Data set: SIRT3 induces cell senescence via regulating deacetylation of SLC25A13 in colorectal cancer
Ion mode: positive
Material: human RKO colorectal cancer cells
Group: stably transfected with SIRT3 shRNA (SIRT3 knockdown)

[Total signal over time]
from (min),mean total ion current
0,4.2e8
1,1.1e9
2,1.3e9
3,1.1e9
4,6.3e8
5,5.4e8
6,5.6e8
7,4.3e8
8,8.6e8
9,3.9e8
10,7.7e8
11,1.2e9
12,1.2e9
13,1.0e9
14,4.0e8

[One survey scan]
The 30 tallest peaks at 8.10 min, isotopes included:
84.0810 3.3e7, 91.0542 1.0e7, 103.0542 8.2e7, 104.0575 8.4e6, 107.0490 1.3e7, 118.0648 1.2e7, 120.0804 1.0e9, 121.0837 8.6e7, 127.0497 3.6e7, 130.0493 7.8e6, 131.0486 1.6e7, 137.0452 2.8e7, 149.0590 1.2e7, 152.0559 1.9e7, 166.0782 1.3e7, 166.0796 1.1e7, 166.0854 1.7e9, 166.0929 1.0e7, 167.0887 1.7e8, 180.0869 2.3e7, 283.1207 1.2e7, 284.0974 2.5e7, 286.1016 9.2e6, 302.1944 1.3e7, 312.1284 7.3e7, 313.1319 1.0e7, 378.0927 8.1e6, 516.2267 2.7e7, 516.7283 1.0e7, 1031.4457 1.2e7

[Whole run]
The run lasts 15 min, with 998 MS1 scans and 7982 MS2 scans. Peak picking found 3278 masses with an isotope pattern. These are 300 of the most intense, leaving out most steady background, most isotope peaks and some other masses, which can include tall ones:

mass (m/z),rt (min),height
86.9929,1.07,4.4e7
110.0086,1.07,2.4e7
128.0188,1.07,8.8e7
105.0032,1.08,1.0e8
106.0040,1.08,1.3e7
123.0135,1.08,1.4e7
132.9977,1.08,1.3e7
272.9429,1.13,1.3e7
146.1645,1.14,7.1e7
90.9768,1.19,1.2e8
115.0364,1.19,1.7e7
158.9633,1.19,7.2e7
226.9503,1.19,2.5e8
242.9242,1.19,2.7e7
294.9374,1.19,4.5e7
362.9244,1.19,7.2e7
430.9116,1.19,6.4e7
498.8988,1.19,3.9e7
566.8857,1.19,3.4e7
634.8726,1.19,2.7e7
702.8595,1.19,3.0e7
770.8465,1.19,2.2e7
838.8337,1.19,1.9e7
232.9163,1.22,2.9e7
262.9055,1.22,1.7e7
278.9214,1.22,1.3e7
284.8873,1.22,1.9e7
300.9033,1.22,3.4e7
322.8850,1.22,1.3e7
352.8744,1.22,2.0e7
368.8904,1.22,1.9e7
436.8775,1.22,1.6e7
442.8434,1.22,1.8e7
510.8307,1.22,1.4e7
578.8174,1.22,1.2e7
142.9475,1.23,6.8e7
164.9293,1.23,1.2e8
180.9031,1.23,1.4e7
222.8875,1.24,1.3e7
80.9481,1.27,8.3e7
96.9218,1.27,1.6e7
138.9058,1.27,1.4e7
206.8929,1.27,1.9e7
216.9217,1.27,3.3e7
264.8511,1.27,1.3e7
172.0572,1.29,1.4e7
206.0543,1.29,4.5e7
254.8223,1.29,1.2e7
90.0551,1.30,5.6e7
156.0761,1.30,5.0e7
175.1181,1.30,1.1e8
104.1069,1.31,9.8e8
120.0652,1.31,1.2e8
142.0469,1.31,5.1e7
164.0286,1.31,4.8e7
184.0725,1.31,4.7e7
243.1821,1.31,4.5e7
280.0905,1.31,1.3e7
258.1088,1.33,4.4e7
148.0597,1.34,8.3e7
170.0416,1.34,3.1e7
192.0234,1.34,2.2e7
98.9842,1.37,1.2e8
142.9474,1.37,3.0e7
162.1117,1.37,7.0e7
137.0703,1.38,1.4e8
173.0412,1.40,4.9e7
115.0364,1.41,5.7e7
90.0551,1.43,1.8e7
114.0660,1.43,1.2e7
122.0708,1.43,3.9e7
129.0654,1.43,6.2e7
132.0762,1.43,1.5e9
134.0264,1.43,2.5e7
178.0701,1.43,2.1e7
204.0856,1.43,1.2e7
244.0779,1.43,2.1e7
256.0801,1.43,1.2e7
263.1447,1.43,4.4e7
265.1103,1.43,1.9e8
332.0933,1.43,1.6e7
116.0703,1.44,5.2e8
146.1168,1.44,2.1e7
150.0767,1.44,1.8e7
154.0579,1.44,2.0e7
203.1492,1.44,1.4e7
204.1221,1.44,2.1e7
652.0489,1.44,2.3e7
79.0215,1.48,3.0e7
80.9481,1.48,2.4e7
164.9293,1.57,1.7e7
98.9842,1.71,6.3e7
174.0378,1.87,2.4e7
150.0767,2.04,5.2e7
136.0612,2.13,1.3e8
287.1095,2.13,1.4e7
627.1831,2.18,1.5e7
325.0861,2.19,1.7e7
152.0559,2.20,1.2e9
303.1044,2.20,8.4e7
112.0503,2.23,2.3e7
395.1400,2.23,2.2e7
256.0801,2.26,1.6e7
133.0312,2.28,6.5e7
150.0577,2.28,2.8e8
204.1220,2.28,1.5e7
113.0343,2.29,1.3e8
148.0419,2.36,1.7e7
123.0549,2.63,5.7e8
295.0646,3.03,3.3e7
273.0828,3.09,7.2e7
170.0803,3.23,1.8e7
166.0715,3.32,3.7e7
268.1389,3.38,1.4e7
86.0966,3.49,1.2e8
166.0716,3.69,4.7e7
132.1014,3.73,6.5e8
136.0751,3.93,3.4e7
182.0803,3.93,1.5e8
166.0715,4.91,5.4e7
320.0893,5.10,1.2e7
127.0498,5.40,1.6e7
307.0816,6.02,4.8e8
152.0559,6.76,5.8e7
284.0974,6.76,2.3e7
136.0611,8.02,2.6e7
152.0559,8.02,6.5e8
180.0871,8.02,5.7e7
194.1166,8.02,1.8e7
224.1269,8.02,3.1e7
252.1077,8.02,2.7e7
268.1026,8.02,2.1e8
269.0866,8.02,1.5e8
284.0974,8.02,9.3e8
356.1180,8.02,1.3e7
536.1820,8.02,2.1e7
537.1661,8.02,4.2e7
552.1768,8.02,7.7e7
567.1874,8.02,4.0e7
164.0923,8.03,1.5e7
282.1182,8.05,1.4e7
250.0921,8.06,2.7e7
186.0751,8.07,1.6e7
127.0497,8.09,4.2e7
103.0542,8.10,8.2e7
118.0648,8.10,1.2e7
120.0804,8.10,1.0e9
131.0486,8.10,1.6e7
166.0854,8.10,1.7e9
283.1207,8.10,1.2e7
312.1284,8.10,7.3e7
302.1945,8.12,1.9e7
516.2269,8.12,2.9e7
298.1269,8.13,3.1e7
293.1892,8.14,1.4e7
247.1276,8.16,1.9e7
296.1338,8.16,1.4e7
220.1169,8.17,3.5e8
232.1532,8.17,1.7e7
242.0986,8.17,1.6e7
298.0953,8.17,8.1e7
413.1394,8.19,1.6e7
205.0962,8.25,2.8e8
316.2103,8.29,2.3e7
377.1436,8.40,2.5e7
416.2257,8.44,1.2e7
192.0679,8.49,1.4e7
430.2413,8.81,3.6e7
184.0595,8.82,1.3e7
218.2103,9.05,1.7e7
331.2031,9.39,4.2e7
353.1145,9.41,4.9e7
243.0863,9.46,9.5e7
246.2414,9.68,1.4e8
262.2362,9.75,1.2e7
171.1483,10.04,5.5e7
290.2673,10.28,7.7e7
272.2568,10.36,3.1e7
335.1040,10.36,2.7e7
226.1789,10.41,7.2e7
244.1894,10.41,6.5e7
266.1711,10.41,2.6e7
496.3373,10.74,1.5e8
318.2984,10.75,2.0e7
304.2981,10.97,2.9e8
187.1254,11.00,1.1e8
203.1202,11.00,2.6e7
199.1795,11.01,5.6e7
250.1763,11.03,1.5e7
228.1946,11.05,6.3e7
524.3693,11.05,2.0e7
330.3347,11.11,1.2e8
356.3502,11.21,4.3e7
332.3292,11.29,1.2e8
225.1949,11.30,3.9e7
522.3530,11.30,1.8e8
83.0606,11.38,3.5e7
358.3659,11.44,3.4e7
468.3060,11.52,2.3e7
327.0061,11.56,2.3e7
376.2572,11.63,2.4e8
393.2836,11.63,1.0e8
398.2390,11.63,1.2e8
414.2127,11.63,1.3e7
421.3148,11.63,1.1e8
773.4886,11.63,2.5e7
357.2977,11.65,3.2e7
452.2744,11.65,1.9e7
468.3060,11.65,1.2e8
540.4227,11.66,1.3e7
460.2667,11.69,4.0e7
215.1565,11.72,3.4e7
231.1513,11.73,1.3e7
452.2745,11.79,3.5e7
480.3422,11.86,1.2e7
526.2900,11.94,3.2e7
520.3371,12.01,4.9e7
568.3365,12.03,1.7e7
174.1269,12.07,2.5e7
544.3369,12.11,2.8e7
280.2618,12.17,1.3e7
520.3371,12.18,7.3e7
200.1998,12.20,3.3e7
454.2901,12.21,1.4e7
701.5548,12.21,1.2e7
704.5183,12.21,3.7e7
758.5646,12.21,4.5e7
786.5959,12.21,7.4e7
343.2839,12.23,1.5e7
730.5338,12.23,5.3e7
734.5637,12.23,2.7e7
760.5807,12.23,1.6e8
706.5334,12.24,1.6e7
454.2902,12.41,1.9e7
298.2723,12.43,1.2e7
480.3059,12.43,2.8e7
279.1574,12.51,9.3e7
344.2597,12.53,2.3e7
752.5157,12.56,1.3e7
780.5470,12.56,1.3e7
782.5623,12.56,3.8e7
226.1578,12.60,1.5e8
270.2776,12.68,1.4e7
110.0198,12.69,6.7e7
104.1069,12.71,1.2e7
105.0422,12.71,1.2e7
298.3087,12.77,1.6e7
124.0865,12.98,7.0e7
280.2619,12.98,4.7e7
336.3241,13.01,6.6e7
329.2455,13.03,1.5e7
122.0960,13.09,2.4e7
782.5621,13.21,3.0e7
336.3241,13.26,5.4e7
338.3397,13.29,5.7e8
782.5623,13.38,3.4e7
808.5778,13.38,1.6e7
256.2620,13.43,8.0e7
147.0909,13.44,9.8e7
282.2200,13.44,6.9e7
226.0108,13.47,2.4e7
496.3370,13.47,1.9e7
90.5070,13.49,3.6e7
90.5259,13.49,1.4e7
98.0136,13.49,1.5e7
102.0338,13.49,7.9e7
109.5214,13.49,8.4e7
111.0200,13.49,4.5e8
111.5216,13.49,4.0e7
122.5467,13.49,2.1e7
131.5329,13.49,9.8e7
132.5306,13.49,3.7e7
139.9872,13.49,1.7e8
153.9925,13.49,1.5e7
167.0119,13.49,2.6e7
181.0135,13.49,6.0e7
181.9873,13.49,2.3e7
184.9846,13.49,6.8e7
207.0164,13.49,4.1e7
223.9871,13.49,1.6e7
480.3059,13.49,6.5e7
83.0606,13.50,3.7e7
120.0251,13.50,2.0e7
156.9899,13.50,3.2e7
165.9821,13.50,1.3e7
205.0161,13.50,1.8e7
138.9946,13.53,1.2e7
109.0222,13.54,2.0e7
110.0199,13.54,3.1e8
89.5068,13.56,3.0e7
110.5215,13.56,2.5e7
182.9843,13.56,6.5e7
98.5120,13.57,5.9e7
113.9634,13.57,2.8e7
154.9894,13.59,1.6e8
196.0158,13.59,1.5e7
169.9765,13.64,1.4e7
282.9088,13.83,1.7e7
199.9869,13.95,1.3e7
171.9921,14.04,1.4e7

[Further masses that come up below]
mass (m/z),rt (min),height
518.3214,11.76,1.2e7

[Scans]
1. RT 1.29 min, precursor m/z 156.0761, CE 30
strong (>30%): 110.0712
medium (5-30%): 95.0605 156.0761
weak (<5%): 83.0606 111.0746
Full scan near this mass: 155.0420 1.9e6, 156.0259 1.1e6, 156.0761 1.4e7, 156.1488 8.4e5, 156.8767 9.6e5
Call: [M+H]+ of C6H9N3O2: histidine, NC(Cc1c[nH]cn1)C(=O)O. (p = 0.91). Likely class: Carboxylic acids and derivatives.
Annotated peaks: 95.0605 = C5H7N2+ (CH3NO2 lost) | 110.0712 = C5H8N3+ histidine immonium | 156.0761 = C6H10N3O2+ (precursor)
Candidates for C6H9N3O2 [M+H]+, with the chance of each: 91% histidine, NC(Cc1c[nH]cn1)C(=O)O | 9% other

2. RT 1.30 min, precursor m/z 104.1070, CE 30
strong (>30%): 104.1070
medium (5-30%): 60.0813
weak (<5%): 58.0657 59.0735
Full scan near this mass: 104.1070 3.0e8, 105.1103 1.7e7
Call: Tentatively Choline, C[N+](C)(C)CCO (C5H14NO, [M]+). (p = 0.69). Likely class: Organonitrogen compounds.
Annotated peaks: 58.0657 = C3H8N+ (C2H6O lost) | 60.0813 = C3H10N+ (C2H4O lost) | 104.1070 = C5H14NO+ (precursor)
Candidates for C5H14NO [M]+, with the chance of each: 69% Choline, C[N+](C)(C)CCO | 31% other

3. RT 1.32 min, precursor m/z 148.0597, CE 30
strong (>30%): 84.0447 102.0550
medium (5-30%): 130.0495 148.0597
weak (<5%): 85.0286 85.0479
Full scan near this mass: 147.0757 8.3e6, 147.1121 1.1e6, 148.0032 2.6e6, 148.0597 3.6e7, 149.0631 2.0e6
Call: [M+H]+ of glutamic acid (C5H9NO4); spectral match. NC(CCC(=O)O)C(=O)O. Belongs to Organic acids and derivatives > Carboxylic acids and derivatives.
Annotated peaks: 84.0447 = C4H6NO+ (CH2O2 + H2O lost) | 85.0286 = C4H5O2+ (CH5NO2 lost) | 102.0550 = C4H8NO2+ (CH2O2 lost) | 130.0495 = C5H8NO3+ (H2O lost) | 148.0597 = C5H10NO4+ (precursor)

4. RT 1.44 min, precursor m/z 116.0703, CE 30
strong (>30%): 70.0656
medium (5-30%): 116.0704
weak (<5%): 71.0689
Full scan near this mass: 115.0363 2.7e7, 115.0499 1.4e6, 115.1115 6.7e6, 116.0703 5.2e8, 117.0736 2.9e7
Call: [M+H]+ of C5H9NO2; probably Proline, O=C(O)C1CCCN1 or a near isomer. (p = 0.85). Likely class: Carboxylic acids and derivatives.
Annotated peaks: 70.0656 = C4H8N+ (CH2O2 lost) | 116.0704 = C5H10NO2+ (precursor)
Candidates for C5H9NO2 [M+H]+, with the chance of each: 46% Proline, O=C(O)C1CCCN1 | 54% other

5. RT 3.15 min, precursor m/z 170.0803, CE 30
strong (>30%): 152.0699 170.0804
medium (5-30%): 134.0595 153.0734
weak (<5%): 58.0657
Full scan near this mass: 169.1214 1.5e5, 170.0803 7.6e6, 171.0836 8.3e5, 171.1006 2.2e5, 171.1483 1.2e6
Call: [M+H]+ of C8H11NO3: pyridoxine, Cc1ncc(CO)c(CO)c1O. (p = 0.90). Likely class: Pyridines and derivatives.
Annotated peaks: 134.0595 = C8H8NO+ (2 H2O lost) | 152.0699 = C8H10NO2+ (H2O lost) | 170.0804 = C8H12NO3+ (precursor)
Candidates for C8H11NO3 [M+H]+, with the chance of each: 90% pyridoxine, Cc1ncc(CO)c(CO)c1O | 10% other

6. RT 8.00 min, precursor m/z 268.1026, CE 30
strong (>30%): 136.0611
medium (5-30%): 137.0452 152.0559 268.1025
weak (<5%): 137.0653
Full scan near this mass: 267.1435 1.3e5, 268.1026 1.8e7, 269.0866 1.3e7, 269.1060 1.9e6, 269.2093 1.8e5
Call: Likely Adenosine, Nc1ncnc2c1ncn2C1OC(CO)C(O)C1O (C10H13N5O4, [M+H]+). (p = 0.85).
Annotated peaks: 136.0611 = C5H6N5+ protonated adenine | 137.0452 = C5H5N4O+ | 152.0559 = C5H6N5O+ | 268.1025 = C10H14N5O4+ (precursor)
Candidates for C10H13N5O4 [M+H]+, with the chance of each: 85% Adenosine, Nc1ncnc2c1ncn2C1OC(CO)C(O)C1O | 15% other

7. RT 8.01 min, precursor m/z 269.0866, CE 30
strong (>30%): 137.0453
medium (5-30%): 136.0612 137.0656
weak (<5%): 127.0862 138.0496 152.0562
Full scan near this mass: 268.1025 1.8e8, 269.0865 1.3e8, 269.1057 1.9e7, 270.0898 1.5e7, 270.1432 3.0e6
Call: Likely Inosine, O=c1nc[nH]c2c1ncn2C1OC(CO)C(O)C1O (C10H12N4O5, [M+H]+). (p = 0.90). Likely class: Purine nucleosides.
Annotated peaks: 137.0453 = C5H5N4O+ (piece *n1cnc2c(=O)nc[nH]c21)
Candidates for C10H12N4O5 [M+H]+, with the chance of each: 90% Inosine, O=c1nc[nH]c2c1ncn2C1OC(CO)C(O)C1O | 10% other

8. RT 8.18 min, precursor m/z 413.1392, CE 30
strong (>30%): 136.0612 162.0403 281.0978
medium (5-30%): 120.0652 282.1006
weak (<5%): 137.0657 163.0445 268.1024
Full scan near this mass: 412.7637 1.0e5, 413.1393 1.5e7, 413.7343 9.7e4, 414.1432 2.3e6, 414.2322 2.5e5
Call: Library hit: N6-Threonylcarbamoyladenosine; C15H20N6O8; [M+H]+; CC(O)C(NC(=O)Nc1ncnc2c1ncn2C1OC(CO)C(O)C1O)C(=O)O. Compound class: Nucleosides, nucleotides, and analogues > Purine nucleosides.
Annotated peaks: 120.0652 = C4H10NO3+ (piece *NC(C(=O)O)C(C)O)

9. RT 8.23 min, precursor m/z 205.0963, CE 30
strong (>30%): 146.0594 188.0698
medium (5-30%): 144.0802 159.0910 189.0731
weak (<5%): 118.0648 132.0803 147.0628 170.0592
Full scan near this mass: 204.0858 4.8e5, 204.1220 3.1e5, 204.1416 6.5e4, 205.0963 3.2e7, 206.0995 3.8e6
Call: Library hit: Tryptophan; C11H12N2O2; [M+H]+; NC(Cc1c[nH]c2ccccc12)C(=O)O. Alternative with the same formula: O=C(O)CNCc1c[nH]c2ccccc12. Belongs to Organoheterocyclic compounds / Indoles and derivatives.
Annotated peaks: 118.0648 = C8H8N+ (C3H5NO2 lost) | 132.0803 = C9H10N+ (C2H3NO2 lost) | 144.0802 = C10H10N+ (CH3NO2 lost) | 146.0594 = C9H8NO+ (C2H5NO lost) | 159.0910 = C10H11N2+ (CH2O2 lost) | 170.0592 = C11H8NO+ (H2O + NH3 lost) | 188.0698 = C11H10NO2+ (NH3 lost)

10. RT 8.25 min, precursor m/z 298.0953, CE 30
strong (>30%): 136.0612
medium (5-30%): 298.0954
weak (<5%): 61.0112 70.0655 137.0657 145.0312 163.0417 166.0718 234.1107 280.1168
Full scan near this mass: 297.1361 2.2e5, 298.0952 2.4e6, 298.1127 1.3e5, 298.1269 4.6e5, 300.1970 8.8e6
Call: Neutral formula C11H15N5O3S ([M+H]+); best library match 5'-methylthioadenosine, SMILES CSCC1OC(n2cnc3c(N)ncnc32)C(O)C1O. Class: Nucleosides, nucleotides, and analogues > 5-deoxyribonucleosides.
Annotated peaks: 61.0112 = C2H5S+ | 136.0612 = C5H6N5+ protonated adenine | 145.0312 = C6H9O2S+ | 163.0417 = C6H11O3S+ (piece *C1OC(CSC)C(O)C1O) | 298.0954 = C11H16N5O3S+ (precursor)

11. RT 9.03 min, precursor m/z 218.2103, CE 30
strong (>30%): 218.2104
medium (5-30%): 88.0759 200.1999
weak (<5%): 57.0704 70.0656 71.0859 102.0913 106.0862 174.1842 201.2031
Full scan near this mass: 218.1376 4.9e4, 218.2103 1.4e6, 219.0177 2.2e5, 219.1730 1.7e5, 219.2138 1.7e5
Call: Tentatively 2-[2-hydroxyethyl(octyl)amino]ethanol, CCCCCCCCN(CCO)CCO (C12H27NO2, [M+H]+). (p = 0.59). Likely class: Organonitrogen compounds.
Annotated peaks: 57.0704 = C4H9+ | 70.0656 = C4H8N+ | 71.0859 = C5H11+ | 88.0759 = C4H10NO+ | 102.0913 = C5H12NO+ | 106.0862 = C4H12NO2+ | 174.1842 = C10H24NO+ (C2H4O lost) | 200.1999 = C12H26NO+ (H2O lost) | 218.2104 = C12H28NO2+ (precursor)
Candidates, with the chance of each: 59% 2-[2-hydroxyethyl(octyl)amino]ethanol, CCCCCCCCN(CCO)CCO as [M+H]+ | 7% Dodecanoic acid, CCCCCCCCCCCC(=O)O as [M+NH4]+ | 34% other

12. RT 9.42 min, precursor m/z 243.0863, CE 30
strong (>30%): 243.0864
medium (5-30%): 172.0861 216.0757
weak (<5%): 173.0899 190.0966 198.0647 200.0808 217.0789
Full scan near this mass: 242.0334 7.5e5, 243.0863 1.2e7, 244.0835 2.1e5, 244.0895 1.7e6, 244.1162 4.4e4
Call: Neutral formula C12H10N4O2 ([M+H]+); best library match lumichrome, SMILES Cc1cc2nc3[nH]c(=O)[nH]c(=O)c3nc2cc1C. Stereochemistry is not determined. (Organoheterocyclic compounds > Pteridines and derivatives).
Annotated peaks: 172.0861 = C10H10N3+ (C2HNO2 lost) | 200.0808 = C11H10N3O+ (HNCO lost) | 216.0757 = C11H10N3O2+ (HCN lost) | 243.0864 = C12H11N4O2+ (precursor)

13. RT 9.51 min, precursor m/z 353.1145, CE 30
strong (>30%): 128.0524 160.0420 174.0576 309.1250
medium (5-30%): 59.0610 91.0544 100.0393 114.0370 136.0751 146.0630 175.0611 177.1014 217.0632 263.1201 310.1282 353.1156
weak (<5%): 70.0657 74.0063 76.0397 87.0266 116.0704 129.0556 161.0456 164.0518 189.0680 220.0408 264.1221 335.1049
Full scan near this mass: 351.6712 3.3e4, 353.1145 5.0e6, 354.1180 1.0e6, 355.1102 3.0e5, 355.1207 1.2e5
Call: Tentatively Benzylpenicilloic acid, CC1(C)SC(C(NC(=O)Cc2ccccc2)C(=O)O)NC1C(=O)O (C16H20N2O5S, [M+H]+). (p = 0.70). Likely class: Carboxylic acids and derivatives.
Annotated peaks: 59.0610 = C2H7N2+ | 91.0544 = C7H7+ | 100.0393 = C4H6NO2+ | 114.0370 = C5H8NS+ | 128.0524 = C6H10NS+ | 136.0751 = C8H10NO+ | 146.0630 = C6H12NOS+ | 160.0420 = C6H10NO2S+ | 174.0576 = C7H12NO2S+ | 177.1014 = C10H13N2O+ | 217.0632 = C8H13N2O3S+ | 263.1201 = C14H19N2OS+ (C2H2O4 lost) | 335.1049 = C16H19N2O4S+ (H2O lost) | 353.1156 = C16H21N2O5S+ (precursor)
Candidates for C16H20N2O5S [M+H]+, with the chance of each: 70% Benzylpenicilloic acid, CC1(C)SC(C(NC(=O)Cc2ccccc2)C(=O)O)NC1C(=O)O | 7% CC1(C)C(C(=O)O)N2C(=O)C(NC(=O)Cc3ccccc3)C2[SH]1O | 23% other

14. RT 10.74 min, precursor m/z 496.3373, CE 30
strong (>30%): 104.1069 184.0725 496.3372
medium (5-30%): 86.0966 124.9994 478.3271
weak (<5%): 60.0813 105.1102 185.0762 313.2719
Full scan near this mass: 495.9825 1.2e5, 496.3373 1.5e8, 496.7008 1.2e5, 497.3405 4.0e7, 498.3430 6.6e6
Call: lysophosphatidylcholine; LPC 16:0; C24H50NO7P; [M+H]+. Branching and the place of the chain on the backbone are not determined.
Annotated peaks: 60.0813 = C3H10N+ | 86.0966 = C5H12N+ | 104.1069 = C5H14NO+ | 124.9994 = C2H6O4P+ | 184.0725 = C5H15NO4P+ | 478.3271 = C24H49NO6P+ (H2O lost) | 496.3372 = C24H51NO7P+ (precursor)

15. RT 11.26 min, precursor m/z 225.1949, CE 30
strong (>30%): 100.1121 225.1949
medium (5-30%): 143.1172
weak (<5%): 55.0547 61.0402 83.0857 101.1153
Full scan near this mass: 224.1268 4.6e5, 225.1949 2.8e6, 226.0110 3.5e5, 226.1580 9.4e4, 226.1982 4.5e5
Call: [M+H]+ of C13H24N2O: Dicyclohexylurea, O=C(NC1CCCCC1)NC1CCCCC1. (p = 0.98). Likely class: Organic carbonic acids and derivatives.
Annotated peaks: 83.0857 = C6H11+ (piece *C1CCCCC1) | 100.1121 = C6H14N+ (piece *NC1CCCCC1) | 143.1172 = C7H15N2O+ (piece *NC(=O)NC1CCCCC1) | 225.1949 = C13H25N2O+ (precursor)
Candidates for C13H24N2O [M+H]+, with the chance of each: 98% Dicyclohexylurea, O=C(NC1CCCCC1)NC1CCCCC1 | 2% other

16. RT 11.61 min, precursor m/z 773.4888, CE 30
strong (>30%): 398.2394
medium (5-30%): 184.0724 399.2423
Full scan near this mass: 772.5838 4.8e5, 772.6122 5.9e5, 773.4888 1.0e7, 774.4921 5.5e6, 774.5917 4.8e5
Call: Tentatively CC(C)(C)C(=O)Nc1cc(NC(=O)C(C)(C)C)cc(NC(=O)C(C)(C)C)c1 (C21H33N3O3, [2M+Na]+). (p = 0.61) Likely class: Benzene and substituted derivatives. This ion alone may not settle the call.

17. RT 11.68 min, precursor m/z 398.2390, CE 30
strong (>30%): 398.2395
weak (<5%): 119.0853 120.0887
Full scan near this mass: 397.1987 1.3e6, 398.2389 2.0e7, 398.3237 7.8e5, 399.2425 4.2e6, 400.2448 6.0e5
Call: Comes out with scan 16, and together they fit one molecule, C21H33N3O3, as [2M+Na]+ there and [M+Na]+ here. Likely CC(C)(C)C(=O)Nc1cc(NC(=O)C(C)(C)C)cc(NC(=O)C(C)(C)C)c1 (C21H33N3O3, [M+Na]+). This ion alone may not settle the call. (p = 0.72).
Annotated peaks: 119.0853 = C9H11+ | 398.2395 = C21H33N3NaO3+ (precursor)

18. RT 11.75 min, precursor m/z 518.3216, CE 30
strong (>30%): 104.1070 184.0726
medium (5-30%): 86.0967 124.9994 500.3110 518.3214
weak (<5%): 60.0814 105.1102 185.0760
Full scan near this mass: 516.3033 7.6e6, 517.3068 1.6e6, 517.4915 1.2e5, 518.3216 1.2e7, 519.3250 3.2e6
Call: LPC 18:3, C26H48NO7P, [M+H]+; lysophosphatidylcholine by its class-specific fragments.
Annotated peaks: 60.0814 = C3H10N+ | 86.0967 = C5H12N+ | 104.1070 = C5H14NO+ | 124.9994 = C2H6O4P+ | 184.0726 = C5H15NO4P+ | 500.3110 = C26H47NO6P+ (H2O lost) | 518.3214 = C26H49NO7P+ (precursor)

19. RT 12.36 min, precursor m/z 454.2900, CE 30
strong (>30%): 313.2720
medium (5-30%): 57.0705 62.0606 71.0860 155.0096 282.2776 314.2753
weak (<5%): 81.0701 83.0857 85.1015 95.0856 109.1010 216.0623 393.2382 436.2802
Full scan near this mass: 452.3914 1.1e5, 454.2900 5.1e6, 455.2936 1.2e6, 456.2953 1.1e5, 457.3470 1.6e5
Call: Level 3: LPE 16:0 | C21H44NO7P | [M+H]+. The spectrum gives chain length, not branching or attachment site.
Annotated peaks: 57.0705 = C4H9+ | 62.0606 = C2H8NO+ | 71.0860 = C5H11+ | 85.1015 = C6H13+ | 95.0856 = C7H11+ | 155.0096 = C3H8O5P+ | 282.2776 = C18H36NO+ | 393.2382 = C19H38O6P+ (C2H7NO lost)

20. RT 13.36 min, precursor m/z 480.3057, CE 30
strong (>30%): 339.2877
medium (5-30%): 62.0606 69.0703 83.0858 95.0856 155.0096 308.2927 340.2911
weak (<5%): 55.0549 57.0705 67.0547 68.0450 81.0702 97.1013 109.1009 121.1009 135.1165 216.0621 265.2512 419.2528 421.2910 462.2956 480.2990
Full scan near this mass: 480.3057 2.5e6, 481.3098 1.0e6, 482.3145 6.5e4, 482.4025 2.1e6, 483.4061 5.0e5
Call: LPE 18:1, C23H46NO7P, [M+H]+; lysophosphatidylethanolamine by its class-specific fragments.
Annotated peaks: 62.0606 = C2H8NO+ | 69.0703 = C5H9+ | 81.0702 = C6H9+ | 83.0858 = C6H11+ | 95.0856 = C7H11+ | 97.1013 = C7H13+ | 121.1009 = C9H13+ | 155.0096 = C3H8O5P+ | 265.2512 = C18H33O+ | 339.2877 = C21H39O3+

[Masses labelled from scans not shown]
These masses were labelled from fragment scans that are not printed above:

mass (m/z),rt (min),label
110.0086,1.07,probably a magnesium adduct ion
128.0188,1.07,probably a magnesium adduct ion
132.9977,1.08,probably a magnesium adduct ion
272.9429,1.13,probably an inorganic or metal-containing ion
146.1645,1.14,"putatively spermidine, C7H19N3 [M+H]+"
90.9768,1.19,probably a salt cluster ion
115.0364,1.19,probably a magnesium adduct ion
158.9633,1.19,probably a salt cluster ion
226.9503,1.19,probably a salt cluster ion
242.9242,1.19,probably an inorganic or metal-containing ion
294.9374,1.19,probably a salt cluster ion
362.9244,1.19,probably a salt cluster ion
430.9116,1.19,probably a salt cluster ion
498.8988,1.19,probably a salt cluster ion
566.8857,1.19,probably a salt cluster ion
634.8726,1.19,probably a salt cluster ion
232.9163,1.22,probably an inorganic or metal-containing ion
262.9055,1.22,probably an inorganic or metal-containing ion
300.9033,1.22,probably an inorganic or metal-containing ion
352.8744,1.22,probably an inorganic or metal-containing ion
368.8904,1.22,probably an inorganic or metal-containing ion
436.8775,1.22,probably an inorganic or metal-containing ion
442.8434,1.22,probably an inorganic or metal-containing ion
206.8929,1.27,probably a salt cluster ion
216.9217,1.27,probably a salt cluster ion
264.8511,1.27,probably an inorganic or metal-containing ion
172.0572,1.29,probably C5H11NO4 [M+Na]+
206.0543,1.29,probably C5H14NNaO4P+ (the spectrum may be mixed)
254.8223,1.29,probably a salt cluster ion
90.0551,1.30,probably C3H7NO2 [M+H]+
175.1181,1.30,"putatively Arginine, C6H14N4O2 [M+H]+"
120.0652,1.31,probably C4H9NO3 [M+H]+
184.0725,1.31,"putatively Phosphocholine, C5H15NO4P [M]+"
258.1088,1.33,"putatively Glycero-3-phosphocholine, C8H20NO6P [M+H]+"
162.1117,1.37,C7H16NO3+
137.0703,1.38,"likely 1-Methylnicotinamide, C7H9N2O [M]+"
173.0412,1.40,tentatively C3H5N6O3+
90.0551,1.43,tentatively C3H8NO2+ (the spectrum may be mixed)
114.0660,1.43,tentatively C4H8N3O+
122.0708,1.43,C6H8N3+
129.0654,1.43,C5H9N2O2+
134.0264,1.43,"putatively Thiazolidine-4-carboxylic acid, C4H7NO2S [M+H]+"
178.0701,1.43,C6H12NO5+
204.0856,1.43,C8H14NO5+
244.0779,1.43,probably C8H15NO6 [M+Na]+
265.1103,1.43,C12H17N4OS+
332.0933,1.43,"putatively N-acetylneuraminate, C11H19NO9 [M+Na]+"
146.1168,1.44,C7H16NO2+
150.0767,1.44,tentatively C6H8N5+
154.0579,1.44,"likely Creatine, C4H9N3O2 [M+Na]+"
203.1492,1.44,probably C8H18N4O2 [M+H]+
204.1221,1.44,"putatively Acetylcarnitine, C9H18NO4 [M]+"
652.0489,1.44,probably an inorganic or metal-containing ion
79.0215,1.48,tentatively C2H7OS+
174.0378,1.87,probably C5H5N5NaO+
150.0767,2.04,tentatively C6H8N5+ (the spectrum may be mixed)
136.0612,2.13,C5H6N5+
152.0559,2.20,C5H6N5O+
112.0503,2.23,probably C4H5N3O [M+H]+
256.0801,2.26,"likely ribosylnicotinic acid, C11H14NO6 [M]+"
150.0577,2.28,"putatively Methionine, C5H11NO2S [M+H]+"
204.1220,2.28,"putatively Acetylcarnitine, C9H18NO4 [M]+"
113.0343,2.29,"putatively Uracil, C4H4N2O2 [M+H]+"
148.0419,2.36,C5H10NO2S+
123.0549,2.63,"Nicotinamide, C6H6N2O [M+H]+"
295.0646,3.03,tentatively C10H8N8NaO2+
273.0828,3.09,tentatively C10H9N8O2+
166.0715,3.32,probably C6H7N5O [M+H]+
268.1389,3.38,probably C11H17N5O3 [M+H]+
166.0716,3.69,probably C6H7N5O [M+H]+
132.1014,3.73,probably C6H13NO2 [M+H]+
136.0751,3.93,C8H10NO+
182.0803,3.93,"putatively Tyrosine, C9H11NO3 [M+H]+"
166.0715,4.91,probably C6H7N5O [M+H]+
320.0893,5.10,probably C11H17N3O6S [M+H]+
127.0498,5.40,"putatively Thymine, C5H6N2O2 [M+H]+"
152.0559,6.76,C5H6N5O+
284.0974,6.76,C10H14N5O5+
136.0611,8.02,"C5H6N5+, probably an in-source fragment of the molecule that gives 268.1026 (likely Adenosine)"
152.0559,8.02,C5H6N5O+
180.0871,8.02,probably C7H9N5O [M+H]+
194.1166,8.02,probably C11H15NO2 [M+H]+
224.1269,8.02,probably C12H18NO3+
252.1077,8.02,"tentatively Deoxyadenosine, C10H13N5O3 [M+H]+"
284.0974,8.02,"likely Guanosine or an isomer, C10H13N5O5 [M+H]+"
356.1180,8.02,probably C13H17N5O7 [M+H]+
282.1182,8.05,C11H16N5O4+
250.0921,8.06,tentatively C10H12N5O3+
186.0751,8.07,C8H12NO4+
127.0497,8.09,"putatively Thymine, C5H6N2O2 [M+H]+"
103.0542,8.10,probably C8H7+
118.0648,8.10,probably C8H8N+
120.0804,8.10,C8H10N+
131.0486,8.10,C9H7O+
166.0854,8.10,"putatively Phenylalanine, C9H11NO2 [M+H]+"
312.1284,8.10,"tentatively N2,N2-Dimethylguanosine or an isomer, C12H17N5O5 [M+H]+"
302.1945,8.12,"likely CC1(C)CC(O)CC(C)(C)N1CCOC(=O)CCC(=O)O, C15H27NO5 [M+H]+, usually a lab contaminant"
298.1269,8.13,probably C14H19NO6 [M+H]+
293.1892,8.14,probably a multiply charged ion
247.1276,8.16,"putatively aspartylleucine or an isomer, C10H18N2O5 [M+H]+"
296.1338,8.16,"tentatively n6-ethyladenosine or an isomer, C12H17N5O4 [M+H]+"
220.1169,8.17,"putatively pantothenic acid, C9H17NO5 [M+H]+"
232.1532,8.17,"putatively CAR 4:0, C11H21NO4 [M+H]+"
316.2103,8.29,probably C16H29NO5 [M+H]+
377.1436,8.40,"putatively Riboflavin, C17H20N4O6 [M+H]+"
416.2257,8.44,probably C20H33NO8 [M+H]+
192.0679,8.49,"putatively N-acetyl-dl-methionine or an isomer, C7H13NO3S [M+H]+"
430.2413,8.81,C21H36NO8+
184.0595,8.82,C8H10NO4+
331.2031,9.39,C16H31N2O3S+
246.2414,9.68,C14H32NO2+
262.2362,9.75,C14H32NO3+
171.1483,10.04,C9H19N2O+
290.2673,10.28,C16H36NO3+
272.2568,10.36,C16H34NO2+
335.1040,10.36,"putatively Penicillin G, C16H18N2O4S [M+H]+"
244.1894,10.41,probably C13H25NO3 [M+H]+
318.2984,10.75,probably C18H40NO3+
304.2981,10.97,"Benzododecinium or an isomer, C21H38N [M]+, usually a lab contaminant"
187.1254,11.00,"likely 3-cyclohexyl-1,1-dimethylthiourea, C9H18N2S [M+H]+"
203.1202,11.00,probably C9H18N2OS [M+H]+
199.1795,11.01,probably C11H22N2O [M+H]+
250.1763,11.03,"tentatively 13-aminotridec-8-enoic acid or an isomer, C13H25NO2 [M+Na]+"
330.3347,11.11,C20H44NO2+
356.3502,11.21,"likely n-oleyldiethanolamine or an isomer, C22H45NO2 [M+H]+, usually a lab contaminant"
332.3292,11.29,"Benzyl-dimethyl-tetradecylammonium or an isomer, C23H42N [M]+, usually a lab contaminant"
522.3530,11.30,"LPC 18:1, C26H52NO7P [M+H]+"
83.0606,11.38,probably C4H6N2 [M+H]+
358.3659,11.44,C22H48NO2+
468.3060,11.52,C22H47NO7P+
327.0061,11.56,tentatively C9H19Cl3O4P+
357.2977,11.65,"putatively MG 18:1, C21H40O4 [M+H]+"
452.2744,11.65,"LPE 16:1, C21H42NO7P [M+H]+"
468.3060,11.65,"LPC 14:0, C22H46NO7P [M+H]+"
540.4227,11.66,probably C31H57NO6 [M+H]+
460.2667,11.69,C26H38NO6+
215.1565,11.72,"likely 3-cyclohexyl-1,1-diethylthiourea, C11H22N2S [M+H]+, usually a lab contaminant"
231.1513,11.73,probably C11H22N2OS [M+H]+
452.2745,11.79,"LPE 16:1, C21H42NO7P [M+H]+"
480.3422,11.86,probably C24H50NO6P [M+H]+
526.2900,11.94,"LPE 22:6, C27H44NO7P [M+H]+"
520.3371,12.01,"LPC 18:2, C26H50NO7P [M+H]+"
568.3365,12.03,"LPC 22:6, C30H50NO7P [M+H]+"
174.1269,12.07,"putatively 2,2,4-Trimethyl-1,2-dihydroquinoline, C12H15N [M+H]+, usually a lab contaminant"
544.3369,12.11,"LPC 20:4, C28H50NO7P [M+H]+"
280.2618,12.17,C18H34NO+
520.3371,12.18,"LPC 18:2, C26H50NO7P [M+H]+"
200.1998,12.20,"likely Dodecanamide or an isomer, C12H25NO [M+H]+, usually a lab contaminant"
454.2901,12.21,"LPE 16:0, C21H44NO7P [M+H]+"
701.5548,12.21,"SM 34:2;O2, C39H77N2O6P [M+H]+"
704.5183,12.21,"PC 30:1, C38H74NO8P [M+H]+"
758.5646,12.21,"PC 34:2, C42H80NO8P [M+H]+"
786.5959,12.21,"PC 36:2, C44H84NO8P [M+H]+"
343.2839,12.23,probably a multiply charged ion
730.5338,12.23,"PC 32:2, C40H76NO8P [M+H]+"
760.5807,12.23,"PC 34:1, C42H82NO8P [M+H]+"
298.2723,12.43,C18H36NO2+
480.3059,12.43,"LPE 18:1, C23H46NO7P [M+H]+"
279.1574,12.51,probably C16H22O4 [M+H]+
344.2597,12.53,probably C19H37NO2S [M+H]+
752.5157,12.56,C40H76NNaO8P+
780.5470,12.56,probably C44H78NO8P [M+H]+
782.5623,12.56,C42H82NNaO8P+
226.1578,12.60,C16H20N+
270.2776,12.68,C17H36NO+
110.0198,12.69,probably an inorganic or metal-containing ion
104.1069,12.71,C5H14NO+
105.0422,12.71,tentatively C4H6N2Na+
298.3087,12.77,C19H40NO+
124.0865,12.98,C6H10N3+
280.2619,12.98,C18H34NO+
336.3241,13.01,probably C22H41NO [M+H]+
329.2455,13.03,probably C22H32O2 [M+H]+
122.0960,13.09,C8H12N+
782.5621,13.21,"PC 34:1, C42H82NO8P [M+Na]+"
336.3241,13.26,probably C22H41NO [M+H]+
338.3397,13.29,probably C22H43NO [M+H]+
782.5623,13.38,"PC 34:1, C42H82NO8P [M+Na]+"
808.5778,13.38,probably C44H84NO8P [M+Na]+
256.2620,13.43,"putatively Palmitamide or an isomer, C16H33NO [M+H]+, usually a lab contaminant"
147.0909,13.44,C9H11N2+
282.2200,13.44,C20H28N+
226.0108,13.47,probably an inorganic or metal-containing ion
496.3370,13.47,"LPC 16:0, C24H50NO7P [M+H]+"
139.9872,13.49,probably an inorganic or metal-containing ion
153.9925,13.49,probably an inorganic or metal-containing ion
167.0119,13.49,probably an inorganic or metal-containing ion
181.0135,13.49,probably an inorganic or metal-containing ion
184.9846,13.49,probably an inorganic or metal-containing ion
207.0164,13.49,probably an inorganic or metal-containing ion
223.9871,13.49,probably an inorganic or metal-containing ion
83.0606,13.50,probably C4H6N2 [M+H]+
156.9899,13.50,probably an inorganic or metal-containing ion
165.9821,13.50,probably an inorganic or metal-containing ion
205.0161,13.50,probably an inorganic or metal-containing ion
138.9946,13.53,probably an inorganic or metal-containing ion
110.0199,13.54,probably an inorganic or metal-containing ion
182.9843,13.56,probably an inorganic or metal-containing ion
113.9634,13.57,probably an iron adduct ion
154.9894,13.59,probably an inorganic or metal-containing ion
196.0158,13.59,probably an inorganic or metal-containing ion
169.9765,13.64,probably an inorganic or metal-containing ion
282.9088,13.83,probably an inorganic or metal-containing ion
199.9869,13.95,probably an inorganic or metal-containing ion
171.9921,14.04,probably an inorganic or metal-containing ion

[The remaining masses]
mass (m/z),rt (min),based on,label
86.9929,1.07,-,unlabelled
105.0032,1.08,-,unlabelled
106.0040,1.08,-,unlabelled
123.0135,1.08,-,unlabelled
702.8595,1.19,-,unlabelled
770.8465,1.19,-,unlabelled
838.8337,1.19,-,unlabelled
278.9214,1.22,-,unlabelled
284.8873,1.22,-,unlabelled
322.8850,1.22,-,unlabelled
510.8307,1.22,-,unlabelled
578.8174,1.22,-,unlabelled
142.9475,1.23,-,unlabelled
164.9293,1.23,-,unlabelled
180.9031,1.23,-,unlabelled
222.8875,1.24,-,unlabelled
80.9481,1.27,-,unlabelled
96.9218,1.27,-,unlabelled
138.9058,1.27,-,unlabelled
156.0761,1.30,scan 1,"histidine, C6H9N3O2 [M+H]+"
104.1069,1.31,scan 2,"tentatively Choline, C5H14NO [M]+"
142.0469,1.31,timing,probably [M+Na]+ of the molecule that gives 120.0652 (C4H9NO3)
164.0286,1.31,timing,probably [M+2Na-H]+ of the molecule that gives 120.0652 (C4H9NO3)
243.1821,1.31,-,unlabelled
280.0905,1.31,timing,probably [M+Na]+ of the molecule that gives 258.1088 (putatively Glycero-3-phosphocholine)
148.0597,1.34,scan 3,"putatively glutamic acid, C5H9NO4 [M+H]+"
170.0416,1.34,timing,probably [M+Na]+ of the molecule that gives 148.0597 (putatively glutamic acid)
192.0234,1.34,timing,probably [M+2Na-H]+ of the molecule that gives 148.0597 (putatively glutamic acid)
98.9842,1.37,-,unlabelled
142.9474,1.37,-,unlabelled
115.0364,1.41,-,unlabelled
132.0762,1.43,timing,probably [M+H]+ of the molecule that gives 154.0579 (likely Creatine)
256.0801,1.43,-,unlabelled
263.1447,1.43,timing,probably [2M+H]+ of the molecule that gives 154.0579 (likely Creatine)
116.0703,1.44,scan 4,"likely Proline or an isomer, C5H9NO2 [M+H]+"
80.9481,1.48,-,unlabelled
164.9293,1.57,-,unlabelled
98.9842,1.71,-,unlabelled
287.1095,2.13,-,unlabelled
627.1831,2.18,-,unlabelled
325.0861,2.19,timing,probably [2M+Na]+ of the molecule that gives 152.0559 (C5H5N5O)
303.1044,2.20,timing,probably [2M+H]+ of the molecule that gives 152.0559 (C5H5N5O)
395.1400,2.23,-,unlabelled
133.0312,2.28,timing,probably [M+H-NH3]+ of the molecule that gives 150.0577 (putatively Methionine)
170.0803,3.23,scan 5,"pyridoxine, C8H11NO3 [M+H]+"
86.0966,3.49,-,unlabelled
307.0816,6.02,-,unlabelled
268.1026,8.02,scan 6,"likely Adenosine, C10H13N5O4 [M+H]+"
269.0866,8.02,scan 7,"likely Inosine, C10H12N4O5 [M+H]+"
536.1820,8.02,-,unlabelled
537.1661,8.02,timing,probably [2M+H]+ of the molecule that gives 269.0866 (likely Inosine)
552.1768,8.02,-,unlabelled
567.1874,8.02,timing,probably [2M+H]+ of the molecule that gives 284.0974 (likely Guanosine or an isomer)
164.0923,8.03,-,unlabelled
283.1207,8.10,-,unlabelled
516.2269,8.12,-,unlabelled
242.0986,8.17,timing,probably [M+Na]+ of the molecule that gives 220.1169 (putatively pantothenic acid)
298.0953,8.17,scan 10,"putatively 5'-methylthioadenosine, C11H15N5O3S [M+H]+"
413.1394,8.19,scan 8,"putatively N6-Threonylcarbamoyladenosine, C15H20N6O8 [M+H]+"
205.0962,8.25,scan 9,"putatively Tryptophan or an isomer, C11H12N2O2 [M+H]+"
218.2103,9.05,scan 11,"tentatively 2-[2-hydroxyethyl(octyl)amino]ethanol, C12H27NO2 [M+H]+, usually a lab contaminant"
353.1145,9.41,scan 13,"tentatively Benzylpenicilloic acid, C16H20N2O5S [M+H]+"
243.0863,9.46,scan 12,"putatively lumichrome, C12H10N4O2 [M+H]+"
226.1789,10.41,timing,probably [M+H-H2O]+ of the molecule that gives 244.1894 (C13H25NO3)
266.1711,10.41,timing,probably [M+Na]+ of the molecule that gives 244.1894 (C13H25NO3)
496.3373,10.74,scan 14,"LPC 16:0, C24H50NO7P [M+H]+"
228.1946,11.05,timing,probably [M+H]+ of the molecule that gives 250.1763 (tentatively 13-aminotridec-8-enoic acid or an isomer)
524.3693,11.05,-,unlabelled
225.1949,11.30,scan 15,"Dicyclohexylurea, C13H24N2O [M+H]+, usually a lab contaminant"
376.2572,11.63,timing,"probably [M+H]+ of the molecule that gives 398.2390 (C21H33N3O3), usually a lab contaminant"
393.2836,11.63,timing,"probably [M+NH4]+ of the molecule that gives 398.2390 (C21H33N3O3), usually a lab contaminant"
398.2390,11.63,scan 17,"likely CC(C)(C)C(=O)Nc1cc(NC(=O)C(C)(C)C)cc(NC(=O)C(C)(C)C)c1, C21H33N3O3 [M+Na]+, usually a lab contaminant"
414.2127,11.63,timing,"probably [M+K]+ of the molecule that gives 398.2390 (C21H33N3O3), usually a lab contaminant"
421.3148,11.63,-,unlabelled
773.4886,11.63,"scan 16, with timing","probably [2M+Na]+ of the molecule that gives 398.2390 (C21H33N3O3), usually a lab contaminant"
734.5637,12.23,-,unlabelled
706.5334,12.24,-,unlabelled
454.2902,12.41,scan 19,"LPE 16:0, C21H44NO7P [M+H]+"
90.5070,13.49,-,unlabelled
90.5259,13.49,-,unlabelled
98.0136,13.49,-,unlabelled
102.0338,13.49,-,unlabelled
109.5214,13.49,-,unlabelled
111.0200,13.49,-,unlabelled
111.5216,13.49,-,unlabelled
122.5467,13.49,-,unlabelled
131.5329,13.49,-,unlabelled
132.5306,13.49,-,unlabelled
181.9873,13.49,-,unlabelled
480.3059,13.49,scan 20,"LPE 18:1, C23H46NO7P [M+H]+"
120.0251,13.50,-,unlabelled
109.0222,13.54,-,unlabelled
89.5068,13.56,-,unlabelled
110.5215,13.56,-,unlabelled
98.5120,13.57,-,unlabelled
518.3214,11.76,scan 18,"LPC 18:3, C26H48NO7P [M+H]+"

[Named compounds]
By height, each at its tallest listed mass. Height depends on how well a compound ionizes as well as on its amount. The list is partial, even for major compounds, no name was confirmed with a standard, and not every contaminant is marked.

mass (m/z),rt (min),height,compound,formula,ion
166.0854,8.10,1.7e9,putatively Phenylalanine,C9H11NO2,[M+H]+
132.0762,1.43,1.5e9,likely Creatine,C4H9N3O2,probably [M+H]+
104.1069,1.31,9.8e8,tentatively Choline,C5H14NO,[M]+
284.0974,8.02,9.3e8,likely Guanosine or an isomer,C10H13N5O5,[M+H]+
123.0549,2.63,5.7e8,Nicotinamide,C6H6N2O,[M+H]+
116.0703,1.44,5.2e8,likely Proline or an isomer,C5H9NO2,[M+H]+
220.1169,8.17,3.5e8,putatively pantothenic acid,C9H17NO5,[M+H]+
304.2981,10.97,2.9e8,"Benzododecinium or an isomer, usually a lab contaminant",C21H38N,[M]+
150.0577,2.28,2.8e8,putatively Methionine,C5H11NO2S,[M+H]+
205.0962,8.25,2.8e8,putatively Tryptophan or an isomer,C11H12N2O2,[M+H]+
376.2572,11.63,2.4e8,"likely CC(C)(C)C(=O)Nc1cc(NC(=O)C(C)(C)C)cc(NC(=O)C(C)(C)C)c1, usually a lab contaminant",C21H33N3O3,probably [M+H]+
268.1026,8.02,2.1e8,likely Adenosine,C10H13N5O4,[M+H]+
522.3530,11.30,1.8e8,LPC 18:1,C26H52NO7P,[M+H]+
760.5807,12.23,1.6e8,PC 34:1,C42H82NO8P,[M+H]+
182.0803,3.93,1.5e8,putatively Tyrosine,C9H11NO3,[M+H]+
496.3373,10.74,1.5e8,LPC 16:0,C24H50NO7P,[M+H]+
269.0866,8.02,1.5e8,likely Inosine,C10H12N4O5,[M+H]+
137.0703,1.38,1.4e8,likely 1-Methylnicotinamide,C7H9N2O,[M]+
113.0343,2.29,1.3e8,putatively Uracil,C4H4N2O2,[M+H]+
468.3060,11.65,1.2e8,LPC 14:0,C22H46NO7P,[M+H]+
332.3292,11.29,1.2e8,"Benzyl-dimethyl-tetradecylammonium or an isomer, usually a lab contaminant",C23H42N,[M]+
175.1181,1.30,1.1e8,putatively Arginine,C6H14N4O2,[M+H]+
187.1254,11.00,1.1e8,"likely 3-cyclohexyl-1,1-dimethylthiourea",C9H18N2S,[M+H]+
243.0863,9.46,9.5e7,putatively lumichrome,C12H10N4O2,[M+H]+
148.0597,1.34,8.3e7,putatively glutamic acid,C5H9NO4,[M+H]+
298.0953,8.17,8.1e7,putatively 5'-methylthioadenosine,C11H15N5O3S,[M+H]+
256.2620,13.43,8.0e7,"putatively Palmitamide or an isomer, usually a lab contaminant",C16H33NO,[M+H]+
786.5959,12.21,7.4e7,PC 36:2,C44H84NO8P,[M+H]+
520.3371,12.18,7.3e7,LPC 18:2,C26H50NO7P,[M+H]+
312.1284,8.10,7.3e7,"tentatively N2,N2-Dimethylguanosine or an isomer",C12H17N5O5,[M+H]+
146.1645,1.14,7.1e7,putatively spermidine,C7H19N3,[M+H]+
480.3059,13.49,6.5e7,LPE 18:1,C23H46NO7P,[M+H]+
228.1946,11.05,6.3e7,tentatively 13-aminotridec-8-enoic acid or an isomer,C13H25NO2,probably [M+H]+
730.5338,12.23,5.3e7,PC 32:2,C40H76NO8P,[M+H]+
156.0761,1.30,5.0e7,histidine,C6H9N3O2,[M+H]+
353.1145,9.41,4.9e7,tentatively Benzylpenicilloic acid,C16H20N2O5S,[M+H]+
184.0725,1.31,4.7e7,putatively Phosphocholine,C5H15NO4P,[M]+
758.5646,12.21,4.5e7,PC 34:2,C42H80NO8P,[M+H]+
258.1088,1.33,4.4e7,putatively Glycero-3-phosphocholine,C8H20NO6P,[M+H]+
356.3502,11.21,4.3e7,"likely n-oleyldiethanolamine or an isomer, usually a lab contaminant",C22H45NO2,[M+H]+
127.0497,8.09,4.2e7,putatively Thymine,C5H6N2O2,[M+H]+
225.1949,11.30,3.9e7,"Dicyclohexylurea, usually a lab contaminant",C13H24N2O,[M+H]+
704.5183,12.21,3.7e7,PC 30:1,C38H74NO8P,[M+H]+
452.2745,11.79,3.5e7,LPE 16:1,C21H42NO7P,[M+H]+
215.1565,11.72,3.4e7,"likely 3-cyclohexyl-1,1-diethylthiourea, usually a lab contaminant",C11H22N2S,[M+H]+
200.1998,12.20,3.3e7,"likely Dodecanamide or an isomer, usually a lab contaminant",C12H25NO,[M+H]+
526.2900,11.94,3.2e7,LPE 22:6,C27H44NO7P,[M+H]+
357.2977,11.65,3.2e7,putatively MG 18:1,C21H40O4,[M+H]+
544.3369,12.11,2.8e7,LPC 20:4,C28H50NO7P,[M+H]+
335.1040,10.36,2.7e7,putatively Penicillin G,C16H18N2O4S,[M+H]+
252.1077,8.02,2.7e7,tentatively Deoxyadenosine,C10H13N5O3,[M+H]+
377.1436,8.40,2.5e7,putatively Riboflavin,C17H20N4O6,[M+H]+
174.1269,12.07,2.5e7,"putatively 2,2,4-Trimethyl-1,2-dihydroquinoline, usually a lab contaminant",C12H15N,[M+H]+
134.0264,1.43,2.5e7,putatively Thiazolidine-4-carboxylic acid,C4H7NO2S,[M+H]+
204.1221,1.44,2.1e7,putatively Acetylcarnitine,C9H18NO4,[M]+
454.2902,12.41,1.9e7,LPE 16:0,C21H44NO7P,[M+H]+
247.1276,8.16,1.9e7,putatively aspartylleucine or an isomer,C10H18N2O5,[M+H]+
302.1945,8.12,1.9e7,"likely CC1(C)CC(O)CC(C)(C)N1CCOC(=O)CCC(=O)O, usually a lab contaminant",C15H27NO5,[M+H]+
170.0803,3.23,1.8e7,pyridoxine,C8H11NO3,[M+H]+
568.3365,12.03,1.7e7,LPC 22:6,C30H50NO7P,[M+H]+
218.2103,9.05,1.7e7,"tentatively 2-[2-hydroxyethyl(octyl)amino]ethanol, usually a lab contaminant",C12H27NO2,[M+H]+
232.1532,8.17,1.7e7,putatively CAR 4:0,C11H21NO4,[M+H]+
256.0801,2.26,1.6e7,likely ribosylnicotinic acid,C11H14NO6,[M]+
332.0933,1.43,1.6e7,putatively N-acetylneuraminate,C11H19NO9,[M+Na]+
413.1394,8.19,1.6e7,putatively N6-Threonylcarbamoyladenosine,C15H20N6O8,[M+H]+
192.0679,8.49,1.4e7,putatively N-acetyl-dl-methionine or an isomer,C7H13NO3S,[M+H]+
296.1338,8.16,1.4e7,tentatively n6-ethyladenosine or an isomer,C12H17N5O4,[M+H]+
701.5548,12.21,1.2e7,SM 34:2;O2,C39H77N2O6P,[M+H]+
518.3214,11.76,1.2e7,LPC 18:3,C26H48NO7P,[M+H]+